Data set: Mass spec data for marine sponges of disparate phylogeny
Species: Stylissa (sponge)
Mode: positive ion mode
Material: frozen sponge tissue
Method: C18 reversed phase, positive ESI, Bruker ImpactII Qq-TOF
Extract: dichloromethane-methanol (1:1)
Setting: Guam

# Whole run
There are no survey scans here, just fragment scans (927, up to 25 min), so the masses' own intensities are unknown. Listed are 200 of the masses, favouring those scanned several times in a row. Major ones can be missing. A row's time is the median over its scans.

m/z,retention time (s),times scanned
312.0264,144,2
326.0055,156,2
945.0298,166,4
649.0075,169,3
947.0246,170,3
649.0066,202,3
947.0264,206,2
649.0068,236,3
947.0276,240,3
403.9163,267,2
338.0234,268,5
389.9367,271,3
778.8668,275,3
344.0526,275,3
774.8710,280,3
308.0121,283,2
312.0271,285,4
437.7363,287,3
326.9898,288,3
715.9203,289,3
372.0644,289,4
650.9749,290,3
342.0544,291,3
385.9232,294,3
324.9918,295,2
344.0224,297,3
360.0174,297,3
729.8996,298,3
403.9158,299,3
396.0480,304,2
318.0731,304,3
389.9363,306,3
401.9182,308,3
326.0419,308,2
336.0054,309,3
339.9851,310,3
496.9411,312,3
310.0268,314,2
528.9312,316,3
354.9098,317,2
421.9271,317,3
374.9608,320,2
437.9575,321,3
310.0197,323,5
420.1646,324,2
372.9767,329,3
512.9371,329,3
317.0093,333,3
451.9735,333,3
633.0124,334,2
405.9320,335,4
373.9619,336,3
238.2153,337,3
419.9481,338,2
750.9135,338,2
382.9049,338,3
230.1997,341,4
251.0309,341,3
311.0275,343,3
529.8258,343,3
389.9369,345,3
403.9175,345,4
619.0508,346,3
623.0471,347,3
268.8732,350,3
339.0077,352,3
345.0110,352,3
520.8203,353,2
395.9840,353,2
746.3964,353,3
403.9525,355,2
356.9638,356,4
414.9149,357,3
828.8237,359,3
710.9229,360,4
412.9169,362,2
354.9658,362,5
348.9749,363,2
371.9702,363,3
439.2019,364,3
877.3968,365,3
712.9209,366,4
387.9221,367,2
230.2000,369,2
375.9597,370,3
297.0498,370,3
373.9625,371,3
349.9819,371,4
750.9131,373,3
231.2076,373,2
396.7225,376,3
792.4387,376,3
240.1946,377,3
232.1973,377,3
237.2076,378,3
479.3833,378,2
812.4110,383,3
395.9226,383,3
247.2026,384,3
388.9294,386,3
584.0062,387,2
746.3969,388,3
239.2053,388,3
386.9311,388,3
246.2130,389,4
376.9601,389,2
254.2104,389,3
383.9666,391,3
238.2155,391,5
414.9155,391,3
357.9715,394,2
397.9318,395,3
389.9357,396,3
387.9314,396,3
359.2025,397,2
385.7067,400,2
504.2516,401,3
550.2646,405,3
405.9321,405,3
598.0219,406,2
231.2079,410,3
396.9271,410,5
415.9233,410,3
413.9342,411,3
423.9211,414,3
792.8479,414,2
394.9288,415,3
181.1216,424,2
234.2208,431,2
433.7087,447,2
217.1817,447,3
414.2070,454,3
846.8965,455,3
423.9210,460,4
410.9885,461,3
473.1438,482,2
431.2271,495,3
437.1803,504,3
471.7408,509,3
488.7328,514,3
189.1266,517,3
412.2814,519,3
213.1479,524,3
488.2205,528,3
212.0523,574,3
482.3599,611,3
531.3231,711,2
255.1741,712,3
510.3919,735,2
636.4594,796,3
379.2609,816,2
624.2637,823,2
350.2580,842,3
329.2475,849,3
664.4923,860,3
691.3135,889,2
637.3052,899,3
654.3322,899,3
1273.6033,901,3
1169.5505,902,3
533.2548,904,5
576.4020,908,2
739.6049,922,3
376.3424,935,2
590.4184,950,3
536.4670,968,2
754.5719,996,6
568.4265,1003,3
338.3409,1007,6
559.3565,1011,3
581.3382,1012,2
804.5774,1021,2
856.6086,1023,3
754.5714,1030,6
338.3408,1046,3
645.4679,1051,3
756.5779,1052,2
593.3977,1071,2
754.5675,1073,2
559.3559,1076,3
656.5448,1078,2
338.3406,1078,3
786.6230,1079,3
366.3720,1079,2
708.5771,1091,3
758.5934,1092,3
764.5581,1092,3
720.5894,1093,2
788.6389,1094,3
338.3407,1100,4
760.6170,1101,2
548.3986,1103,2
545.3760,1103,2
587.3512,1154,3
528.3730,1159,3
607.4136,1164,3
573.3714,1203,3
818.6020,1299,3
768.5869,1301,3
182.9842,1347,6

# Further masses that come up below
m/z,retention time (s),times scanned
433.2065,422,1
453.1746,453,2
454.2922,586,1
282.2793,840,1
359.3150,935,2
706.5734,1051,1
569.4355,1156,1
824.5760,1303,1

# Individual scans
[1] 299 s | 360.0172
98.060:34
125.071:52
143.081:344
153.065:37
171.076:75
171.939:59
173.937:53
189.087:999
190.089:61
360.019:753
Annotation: Tentatively CC1(COC(=O)c2cc(Br)c[nH]2)NC=NC(C(=O)O)C1O or a related isomer (C12H14BrN3O5, [M+H]+). Class: Carboxylic acids and derivatives.
Candidates for C12H14BrN3O5 [M+H]+, with the chance of each: CC1(COC(=O)c2cc(Br)c[nH]2)NC=NC(C(=O)O)C1O 36% | O=C(OCC1(CO)CC(C(=O)O)N=CN1)c1cc(Br)c[nH]1 (in silico) 4% | not listed 60%
Annotated peaks: 125.071 C6H9N2O+ | 143.081 C6H11N2O2+ | 171.076 C7H11N2O3+ | 171.939 C5H3BrNO+ | 189.087 C7H13N2O4+ | 360.019 C12H15BrN3O5+ (precursor)

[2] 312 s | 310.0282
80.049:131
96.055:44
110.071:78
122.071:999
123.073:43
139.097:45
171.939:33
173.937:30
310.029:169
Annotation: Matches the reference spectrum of N-[3-(2-amino-1H-imidazol-5-yl)prop-2-enyl]-4-bromo-1H-pyrrole-2-carboxamide. Formula C11H12BrN5O, ion [M+H]+, structure Nc1nc(C=CCNC(=O)c2cc(Br)c[nH]2)c[nH]1. Regioisomers cannot be ruled out by MS2. Class: Organic acids and derivatives / Carboxylic acids and derivatives.
Annotated peaks: 80.049 C5H6N+ | 96.055 C4H6N3+ | 110.071 C5H8N3+ | 122.071 C6H8N3+ | 139.097 C6H11N4+ | 171.939 C5H3BrNO+ | 310.029 C11H13BrN5O+ (precursor)

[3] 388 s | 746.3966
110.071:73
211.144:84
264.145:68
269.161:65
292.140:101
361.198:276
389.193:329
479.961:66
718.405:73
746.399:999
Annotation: Tentatively CC(C)CC1NC(=O)C2CCCN2C(=O)C(Cc2cnc[nH]2)NC(=O)CNC(=O)C2CCCN2C(=O)C2CCCN2C(=O)C(Cc2ccccc2)NC1=O or a related isomer (C38H51N9O7, [M+H]+). Class: Carboxylic acids and derivatives.
Candidates for C38H51N9O7 [M+H]+, with the chance of each: CC(C)CC1NC(=O)C2CCCN2C(=O)C(Cc2cnc[nH]2)NC(=O)CNC(=O)C2CCCN2C(=O)C2CCCN2C(=O)C(Cc2ccccc2)NC1=O 36% | CCC(C)C1NC(=O)C2CCCN2C(=O)C(Cc2c[nH]cn2)NC(=O)CNC(=O)C2CCCN2C(=O)C2CCCN2C(=O)C(Cc2ccccc2)NC1=O (in silico) 5% | not listed 59%
Annotated peaks: 110.071 C5H8N3+ | 211.144 C11H19N2O2+ | 718.405 C37H52N9O6+ | 746.399 C38H52N9O7+ (precursor)

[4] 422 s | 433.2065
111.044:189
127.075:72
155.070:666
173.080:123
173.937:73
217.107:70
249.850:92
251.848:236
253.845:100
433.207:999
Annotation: Tentatively 1,4,7,14,17,20-hexaoxacyclohexacosane-8,13,21,26-tetrone, O=C1CCCCC(=O)OCCOCCOC(=O)CCCCC(=O)OCCOCCO1 (C20H32O10, [M+H]+).
Candidates for C20H32O10 [M+H]+, with the chance of each: 1,4,7,14,17,20-hexaoxacyclohexacosane-8,13,21,26-tetrone, O=C1CCCCC(=O)OCCOCCOC(=O)CCCCC(=O)OCCOCCO1 62% | not listed 38%
Annotated peaks: 111.044 C6H7O2+ | 127.075 C7H11O2+ | 155.070 C8H11O3+ | 173.080 C8H13O4+ | 217.107 C10H17O5+ | 433.207 C20H33O10+ (precursor)

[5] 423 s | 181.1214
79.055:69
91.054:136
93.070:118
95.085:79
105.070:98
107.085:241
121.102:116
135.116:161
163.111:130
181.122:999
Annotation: Formula C11H16O2, ion [M+H]+. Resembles Dihydroactinidiolide (C12=CC(=O)OC1(C)CCCC2(C)C) but not peak for peak; possibly an isomer.
Annotated peaks: 79.055 C6H7+ | 91.054 C7H7+ | 93.070 C7H9+ | 95.085 C7H11+ | 105.070 C8H9+ | 107.085 C8H11+ | 121.102 C9H13+ | 135.116 C10H15+ | 163.111 C11H15O+ | 181.122 C11H17O2+ (precursor)

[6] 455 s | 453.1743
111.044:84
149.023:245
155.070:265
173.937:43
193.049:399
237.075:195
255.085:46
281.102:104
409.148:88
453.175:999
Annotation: Tentatively O=C1CCCCC(=O)OCCOCCOC(=O)c2cccc(c2)C(=O)OCCOCCO1 or a related isomer (C22H28O10, [M+H]+). Class: Carboxylic acids and derivatives.
Annotated peaks: 111.044 C6H7O2+ | 149.023 C8H5O3+ | 155.070 C8H11O3+ | 193.049 C10H9O4+ | 237.075 C12H13O5+ | 255.085 C12H15O6+ | 281.102 C14H17O6+ | 409.148 C20H25O9+ | 453.175 C22H29O10+ (precursor)

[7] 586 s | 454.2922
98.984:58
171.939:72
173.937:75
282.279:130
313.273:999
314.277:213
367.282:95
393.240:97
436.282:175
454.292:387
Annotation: Fragments are those of a lysophosphatidylethanolamine. Mass fits LPE 16:0, C21H44NO7P, as [M+H]+. Branching and the place of the chain on the backbone are not determined.
Annotated peaks: 98.984 H4O4P+ | 282.279 C18H36NO+ | 313.273 C19H37O3+ | 393.240 C19H38O6P+ | 436.282 C21H43NO6P+ | 454.292 C21H45NO7P+ (precursor)

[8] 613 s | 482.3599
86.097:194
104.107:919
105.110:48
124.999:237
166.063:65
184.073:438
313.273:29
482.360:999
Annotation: Lipid LPC O-16:0 (C24H52NO6P, [M+H]+), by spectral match. The spectrum gives chain length, not branching or attachment site. Compound class: ether lysophosphatidylcholine.
Annotated peaks: 86.097 C5H12N+ | 104.107 C5H14NO+ | 124.999 C2H6O4P+ | 166.063 C5H13NO3P+ | 184.073 C5H15NO4P+ | 482.360 C24H53NO6P+ (precursor)

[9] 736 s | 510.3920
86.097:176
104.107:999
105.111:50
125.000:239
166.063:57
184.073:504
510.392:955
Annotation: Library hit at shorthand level: LPC O-18:0 | C26H56NO6P | [M+H]+. Branching and the place of the chain on the backbone are not determined.
Annotated peaks: 86.097 C5H12N+ | 104.107 C5H14NO+ | 125.000 C2H6O4P+ | 166.063 C5H13NO3P+ | 184.073 C5H15NO4P+ | 510.392 C26H57NO6P+ (precursor)

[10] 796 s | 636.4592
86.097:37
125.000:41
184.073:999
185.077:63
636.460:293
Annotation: [M+H]+ of PC 25:0, C33H66NO8P.
Annotated peaks: 125.000 C2H6O4P+ | 184.073 C5H15NO4P+ | 636.460 C33H67NO8P+ (precursor)

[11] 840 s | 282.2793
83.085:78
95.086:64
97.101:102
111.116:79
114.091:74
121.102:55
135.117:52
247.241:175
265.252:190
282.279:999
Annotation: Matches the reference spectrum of FA 18:1 amide: C18H35NO, ion [M+H]+. The chain is known only by its carbons and double bonds. (fatty acid amide).
Annotated peaks: 83.085 C6H11+ | 95.086 C7H11+ | 97.101 C7H13+ | 111.116 C8H15+ | 114.091 C6H12NO+ | 135.117 C10H15+ | 247.241 C18H31+ | 265.252 C18H33O+ | 282.279 C18H36NO+ (precursor)

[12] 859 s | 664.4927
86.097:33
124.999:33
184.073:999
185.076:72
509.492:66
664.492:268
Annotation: PC 27:0, C35H70NO8P, [M+H]+; phosphatidylcholine by its class-specific fragments. Only the total of carbons and double bonds is known.
Annotated peaks: 184.073 C5H15NO4P+ | 509.492 C33H65O3+ | 664.492 C35H71NO8P+ (precursor)

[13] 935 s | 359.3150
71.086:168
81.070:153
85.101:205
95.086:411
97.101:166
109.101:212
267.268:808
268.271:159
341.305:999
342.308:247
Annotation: [M+H]+ of C21H42O4. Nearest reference: MG 18:0; the fit is partial. Branching and the place of the chain on the backbone are not determined.
Annotated peaks: 71.086 C5H11+ | 81.070 C6H9+ | 85.101 C6H13+ | 95.086 C7H11+ | 97.101 C7H13+ | 109.101 C8H13+ | 267.268 C18H35O+ | 341.305 C21H41O3+

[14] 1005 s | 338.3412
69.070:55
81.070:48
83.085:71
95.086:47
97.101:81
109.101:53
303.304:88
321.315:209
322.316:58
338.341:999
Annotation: C22H43NO, [M+H]+: FA 22:1 amide or an isomer (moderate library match). The chain is known only by its carbons and double bonds. Belongs to fatty acid amide.
Annotated peaks: 69.070 C5H9+ | 81.070 C6H9+ | 83.085 C6H11+ | 95.086 C7H11+ | 97.101 C7H13+ | 109.101 C8H13+ | 303.304 C22H39+ | 321.315 C22H41O+ | 338.341 C22H44NO+ (precursor)

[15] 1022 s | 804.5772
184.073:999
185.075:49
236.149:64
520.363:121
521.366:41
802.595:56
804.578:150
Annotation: DGTS or DGTA betaine lipid; DGTS 40:10; C50H77NO7; [M+H]+. Sum composition; the individual chains are not resolved.
Annotated peaks: 236.149 C10H22NO5+ | 520.363 C30H50NO6+ | 804.578 C50H78NO7+ (precursor)

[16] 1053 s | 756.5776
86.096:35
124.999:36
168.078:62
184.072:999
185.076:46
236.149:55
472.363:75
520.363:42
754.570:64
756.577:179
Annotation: Level 3: DGTS 36:6 | C46H77NO7 | [M+H]+. Sum composition; the individual chains are not resolved.
Annotated peaks: 236.149 C10H22NO5+ | 472.363 C26H50NO6+ | 520.363 C30H50NO6+

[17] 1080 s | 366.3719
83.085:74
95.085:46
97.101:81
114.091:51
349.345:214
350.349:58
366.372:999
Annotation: Tentatively the lipid FA 24:1 amide (C24H47NO, [M+H]+).
Annotated peaks: 83.085 C6H11+ | 95.085 C7H11+ | 97.101 C7H13+ | 114.091 C6H12NO+ | 349.345 C24H45O+ | 366.372 C24H48NO+ (precursor)

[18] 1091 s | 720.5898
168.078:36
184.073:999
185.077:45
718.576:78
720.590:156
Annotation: Likely the lipid PC O-32:0 (C40H82NO7P, [M+H]+). A better scan would help confirm this.
Annotated peaks: 184.073 C5H15NO4P+ | 720.590 C40H83NO7P+ (precursor)

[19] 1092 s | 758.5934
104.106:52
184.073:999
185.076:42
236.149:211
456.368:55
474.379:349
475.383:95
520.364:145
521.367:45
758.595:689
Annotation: [M+H]+ of DGTS 36:5, C46H79NO7 (rule-based lipid annotation).
Annotated peaks: 236.149 C10H22NO5+ | 456.368 C26H50NO5+ | 474.379 C26H52NO6+ | 520.364 C30H50NO6+ | 758.595 C46H80NO7+ (precursor)

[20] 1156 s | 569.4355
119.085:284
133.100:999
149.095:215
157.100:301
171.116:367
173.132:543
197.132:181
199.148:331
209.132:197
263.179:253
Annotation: Formula C40H56O2, ion [M+H]+. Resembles Zeaxanthin (C(C)(C=CC1=C(C)CC(O)CC1(C)C)=CC=CC(C)=CC=CC=C(C)C=CC=C(C)C=CC1=C(C)CC(O)CC1(C)C) but not peak for peak; possibly an isomer.
Annotated peaks: 119.085 C9H11+ | 133.100 C10H13+ | 157.100 C12H13+ | 171.116 C13H15+ | 173.132 C13H17+ | 197.132 C15H17+ | 199.148 C15H19+ | 209.132 C16H17+

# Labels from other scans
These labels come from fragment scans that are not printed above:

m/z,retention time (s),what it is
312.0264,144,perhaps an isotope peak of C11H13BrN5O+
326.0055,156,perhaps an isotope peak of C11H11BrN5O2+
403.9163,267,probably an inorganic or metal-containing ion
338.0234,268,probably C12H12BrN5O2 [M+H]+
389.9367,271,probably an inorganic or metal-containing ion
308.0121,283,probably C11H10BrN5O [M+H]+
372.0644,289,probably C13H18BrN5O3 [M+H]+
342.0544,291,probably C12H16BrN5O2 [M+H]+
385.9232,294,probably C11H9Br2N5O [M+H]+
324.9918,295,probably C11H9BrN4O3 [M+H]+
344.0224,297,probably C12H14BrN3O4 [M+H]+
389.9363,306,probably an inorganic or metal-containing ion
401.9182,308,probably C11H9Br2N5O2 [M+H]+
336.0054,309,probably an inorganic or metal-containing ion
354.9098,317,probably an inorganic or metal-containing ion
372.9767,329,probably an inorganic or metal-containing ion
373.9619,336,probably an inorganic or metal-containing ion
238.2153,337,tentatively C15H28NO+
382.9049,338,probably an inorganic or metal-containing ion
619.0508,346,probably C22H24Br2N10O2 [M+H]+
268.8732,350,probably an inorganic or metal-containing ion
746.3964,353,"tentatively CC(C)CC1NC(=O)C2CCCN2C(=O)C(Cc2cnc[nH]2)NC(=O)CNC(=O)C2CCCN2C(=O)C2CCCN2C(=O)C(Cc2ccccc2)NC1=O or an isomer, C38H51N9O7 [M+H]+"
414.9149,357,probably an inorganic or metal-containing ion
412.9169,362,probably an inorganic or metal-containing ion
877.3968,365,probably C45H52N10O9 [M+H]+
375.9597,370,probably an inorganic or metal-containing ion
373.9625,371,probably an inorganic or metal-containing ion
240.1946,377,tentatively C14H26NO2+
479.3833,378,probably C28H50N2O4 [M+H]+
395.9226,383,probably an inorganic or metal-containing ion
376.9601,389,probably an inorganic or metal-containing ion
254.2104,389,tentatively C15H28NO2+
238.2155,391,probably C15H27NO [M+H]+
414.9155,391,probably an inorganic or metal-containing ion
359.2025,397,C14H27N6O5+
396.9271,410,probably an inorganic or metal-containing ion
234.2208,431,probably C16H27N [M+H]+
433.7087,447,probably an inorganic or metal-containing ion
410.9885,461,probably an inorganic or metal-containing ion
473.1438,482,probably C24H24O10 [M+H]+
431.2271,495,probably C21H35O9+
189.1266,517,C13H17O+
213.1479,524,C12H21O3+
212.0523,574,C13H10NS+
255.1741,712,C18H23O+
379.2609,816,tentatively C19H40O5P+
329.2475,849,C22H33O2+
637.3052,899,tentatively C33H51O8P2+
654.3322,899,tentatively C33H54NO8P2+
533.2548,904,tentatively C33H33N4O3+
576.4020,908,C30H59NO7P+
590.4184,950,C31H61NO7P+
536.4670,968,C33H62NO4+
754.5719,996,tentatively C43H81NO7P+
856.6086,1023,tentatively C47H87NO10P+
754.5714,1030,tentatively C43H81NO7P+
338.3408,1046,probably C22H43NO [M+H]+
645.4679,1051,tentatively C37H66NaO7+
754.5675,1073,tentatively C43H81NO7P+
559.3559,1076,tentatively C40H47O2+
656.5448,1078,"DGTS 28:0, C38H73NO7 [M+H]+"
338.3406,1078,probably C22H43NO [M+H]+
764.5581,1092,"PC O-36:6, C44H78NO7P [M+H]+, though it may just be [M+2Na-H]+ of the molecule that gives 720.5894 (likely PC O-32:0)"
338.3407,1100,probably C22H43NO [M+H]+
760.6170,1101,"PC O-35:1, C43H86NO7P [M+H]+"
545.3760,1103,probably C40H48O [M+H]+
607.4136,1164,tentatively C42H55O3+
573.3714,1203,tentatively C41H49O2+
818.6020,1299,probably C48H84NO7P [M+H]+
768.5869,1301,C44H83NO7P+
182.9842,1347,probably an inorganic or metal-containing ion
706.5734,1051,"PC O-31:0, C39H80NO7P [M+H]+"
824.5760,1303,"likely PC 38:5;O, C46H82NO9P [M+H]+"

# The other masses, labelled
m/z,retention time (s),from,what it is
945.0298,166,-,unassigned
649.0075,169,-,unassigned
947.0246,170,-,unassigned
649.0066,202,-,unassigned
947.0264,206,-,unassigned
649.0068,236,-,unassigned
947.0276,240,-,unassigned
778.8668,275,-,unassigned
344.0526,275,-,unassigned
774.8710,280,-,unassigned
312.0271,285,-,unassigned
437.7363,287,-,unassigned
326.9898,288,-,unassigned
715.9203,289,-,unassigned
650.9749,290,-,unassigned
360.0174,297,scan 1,"tentatively CC1(COC(=O)c2cc(Br)c[nH]2)NC=NC(C(=O)O)C1O or an isomer, C12H14BrN3O5 [M+H]+"
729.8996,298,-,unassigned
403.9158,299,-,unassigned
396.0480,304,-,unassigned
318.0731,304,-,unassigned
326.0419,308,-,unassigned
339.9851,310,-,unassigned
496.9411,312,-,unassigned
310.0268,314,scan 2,"putatively N-[3-(2-amino-1H-imidazol-5-yl)prop-2-enyl]-4-bromo-1H-pyrrole-2-carboxamide, C11H12BrN5O [M+H]+"
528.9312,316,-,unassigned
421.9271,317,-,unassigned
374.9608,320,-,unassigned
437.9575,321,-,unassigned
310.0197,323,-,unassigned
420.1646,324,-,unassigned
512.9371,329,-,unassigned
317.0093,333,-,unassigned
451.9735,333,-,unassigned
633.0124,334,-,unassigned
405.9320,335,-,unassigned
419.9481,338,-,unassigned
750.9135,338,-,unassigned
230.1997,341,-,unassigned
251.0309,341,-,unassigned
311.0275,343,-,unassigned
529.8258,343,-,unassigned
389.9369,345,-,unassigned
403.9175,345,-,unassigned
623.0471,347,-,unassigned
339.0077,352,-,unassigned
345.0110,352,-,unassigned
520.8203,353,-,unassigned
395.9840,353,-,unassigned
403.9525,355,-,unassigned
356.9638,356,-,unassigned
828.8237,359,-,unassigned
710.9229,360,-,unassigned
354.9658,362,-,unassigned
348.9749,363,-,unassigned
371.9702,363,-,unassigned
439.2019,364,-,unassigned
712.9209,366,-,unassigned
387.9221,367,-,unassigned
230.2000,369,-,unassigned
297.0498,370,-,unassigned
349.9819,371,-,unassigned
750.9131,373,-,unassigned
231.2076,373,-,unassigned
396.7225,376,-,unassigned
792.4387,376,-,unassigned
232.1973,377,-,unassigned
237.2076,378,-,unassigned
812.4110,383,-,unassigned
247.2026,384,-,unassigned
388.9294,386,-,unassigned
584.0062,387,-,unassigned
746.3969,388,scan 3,"tentatively CC(C)CC1NC(=O)C2CCCN2C(=O)C(Cc2cnc[nH]2)NC(=O)CNC(=O)C2CCCN2C(=O)C2CCCN2C(=O)C(Cc2ccccc2)NC1=O or an isomer, C38H51N9O7 [M+H]+"
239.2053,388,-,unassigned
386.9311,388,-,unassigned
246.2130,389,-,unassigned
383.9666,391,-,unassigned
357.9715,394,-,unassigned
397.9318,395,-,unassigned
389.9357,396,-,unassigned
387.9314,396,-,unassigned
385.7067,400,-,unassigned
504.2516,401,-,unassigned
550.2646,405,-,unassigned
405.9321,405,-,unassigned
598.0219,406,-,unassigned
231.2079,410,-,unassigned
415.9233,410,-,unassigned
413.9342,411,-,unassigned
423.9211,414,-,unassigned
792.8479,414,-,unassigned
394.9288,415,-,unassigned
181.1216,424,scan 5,"tentatively Dihydroactinidiolide or an isomer, C11H16O2 [M+H]+"
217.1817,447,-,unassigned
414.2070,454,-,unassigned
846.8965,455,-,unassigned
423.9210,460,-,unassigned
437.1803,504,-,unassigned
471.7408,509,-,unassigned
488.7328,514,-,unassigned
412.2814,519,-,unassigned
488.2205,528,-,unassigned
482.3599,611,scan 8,"putatively LPC O-16:0, C24H52NO6P [M+H]+"
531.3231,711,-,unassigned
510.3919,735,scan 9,"putatively LPC O-18:0, C26H56NO6P [M+H]+"
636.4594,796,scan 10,"PC 25:0, C33H66NO8P [M+H]+"
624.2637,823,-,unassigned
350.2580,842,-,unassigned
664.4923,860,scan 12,"PC 27:0, C35H70NO8P [M+H]+"
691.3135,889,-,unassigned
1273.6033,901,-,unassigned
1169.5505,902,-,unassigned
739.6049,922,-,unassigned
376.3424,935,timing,probably [M+NH4]+ of the molecule that gives 359.3150 (tentatively MG 18:0 or an isomer)
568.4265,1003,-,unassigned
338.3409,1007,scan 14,"tentatively FA 22:1 amide or an isomer, C22H43NO [M+H]+, usually a lab contaminant"
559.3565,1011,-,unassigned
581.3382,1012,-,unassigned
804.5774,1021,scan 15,"DGTS 40:10, C50H77NO7 [M+H]+"
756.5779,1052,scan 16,"DGTS 36:6, C46H77NO7 [M+H]+"
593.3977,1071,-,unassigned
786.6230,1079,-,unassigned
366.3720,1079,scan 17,"tentatively FA 24:1 amide, C24H47NO [M+H]+, usually a lab contaminant"
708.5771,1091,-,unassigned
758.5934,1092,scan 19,"DGTS 36:5, C46H79NO7 [M+H]+"
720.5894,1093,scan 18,"likely PC O-32:0, C40H82NO7P [M+H]+"
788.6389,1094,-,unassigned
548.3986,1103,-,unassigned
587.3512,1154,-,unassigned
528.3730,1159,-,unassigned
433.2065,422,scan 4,"tentatively 1,4,7,14,17,20-hexaoxacyclohexacosane-8,13,21,26-tetrone, C20H32O10 [M+H]+, usually a lab contaminant"
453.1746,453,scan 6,"tentatively O=C1CCCCC(=O)OCCOCCOC(=O)c2cccc(c2)C(=O)OCCOCCO1 or an isomer, C22H28O10 [M+H]+, usually a lab contaminant"
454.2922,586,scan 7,"LPE 16:0, C21H44NO7P [M+H]+"
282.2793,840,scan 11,"putatively FA 18:1 amide, C18H35NO [M+H]+, usually a lab contaminant"
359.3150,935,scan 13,"tentatively MG 18:0 or an isomer, C21H42O4 [M+H]+"
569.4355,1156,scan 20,"tentatively Zeaxanthin or an isomer, C40H56O2 [M+H]+"

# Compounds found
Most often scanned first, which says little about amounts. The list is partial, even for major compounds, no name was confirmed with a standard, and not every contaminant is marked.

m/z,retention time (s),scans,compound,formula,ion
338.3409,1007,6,"tentatively FA 22:1 amide or an isomer, usually a lab contaminant",C22H43NO,[M+H]+
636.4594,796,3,PC 25:0,C33H66NO8P,[M+H]+
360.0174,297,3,tentatively CC1(COC(=O)c2cc(Br)c[nH]2)NC=NC(C(=O)O)C1O or an isomer,C12H14BrN3O5,[M+H]+
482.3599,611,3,putatively LPC O-16:0,C24H52NO6P,[M+H]+
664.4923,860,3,PC 27:0,C35H70NO8P,[M+H]+
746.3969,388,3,tentatively CC(C)CC1NC(=O)C2CCCN2C(=O)C(Cc2cnc[nH]2)NC(=O)CNC(=O)C2CCCN2C(=O)C2CCCN2C(=O)C(Cc2ccccc2)NC1=O or an isomer,C38H51N9O7,[M+H]+
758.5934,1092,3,DGTS 36:5,C46H79NO7,[M+H]+
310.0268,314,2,putatively N-[3-(2-amino-1H-imidazol-5-yl)prop-2-enyl]-4-bromo-1H-pyrrole-2-carboxamide,C11H12BrN5O,[M+H]+
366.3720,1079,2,"tentatively FA 24:1 amide, usually a lab contaminant",C24H47NO,[M+H]+
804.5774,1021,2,DGTS 40:10,C50H77NO7,[M+H]+
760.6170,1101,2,PC O-35:1,C43H86NO7P,[M+H]+
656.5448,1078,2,DGTS 28:0,C38H73NO7,[M+H]+
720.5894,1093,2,likely PC O-32:0,C40H82NO7P,[M+H]+
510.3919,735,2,putatively LPC O-18:0,C26H56NO6P,[M+H]+
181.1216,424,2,tentatively Dihydroactinidiolide or an isomer,C11H16O2,[M+H]+
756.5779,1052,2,DGTS 36:6,C46H77NO7,[M+H]+
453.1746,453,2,"tentatively O=C1CCCCC(=O)OCCOCCOC(=O)c2cccc(c2)C(=O)OCCOCCO1 or an isomer, usually a lab contaminant",C22H28O10,[M+H]+
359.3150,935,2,tentatively MG 18:0 or an isomer,C21H42O4,[M+H]+
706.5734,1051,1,PC O-31:0,C39H80NO7P,[M+H]+
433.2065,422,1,"tentatively 1,4,7,14,17,20-hexaoxacyclohexacosane-8,13,21,26-tetrone, usually a lab contaminant",C20H32O10,[M+H]+
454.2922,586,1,LPE 16:0,C21H44NO7P,[M+H]+
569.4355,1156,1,tentatively Zeaxanthin or an isomer,C40H56O2,[M+H]+
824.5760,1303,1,likely PC 38:5;O,C46H82NO9P,[M+H]+
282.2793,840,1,"putatively FA 18:1 amide, usually a lab contaminant",C18H35NO,[M+H]+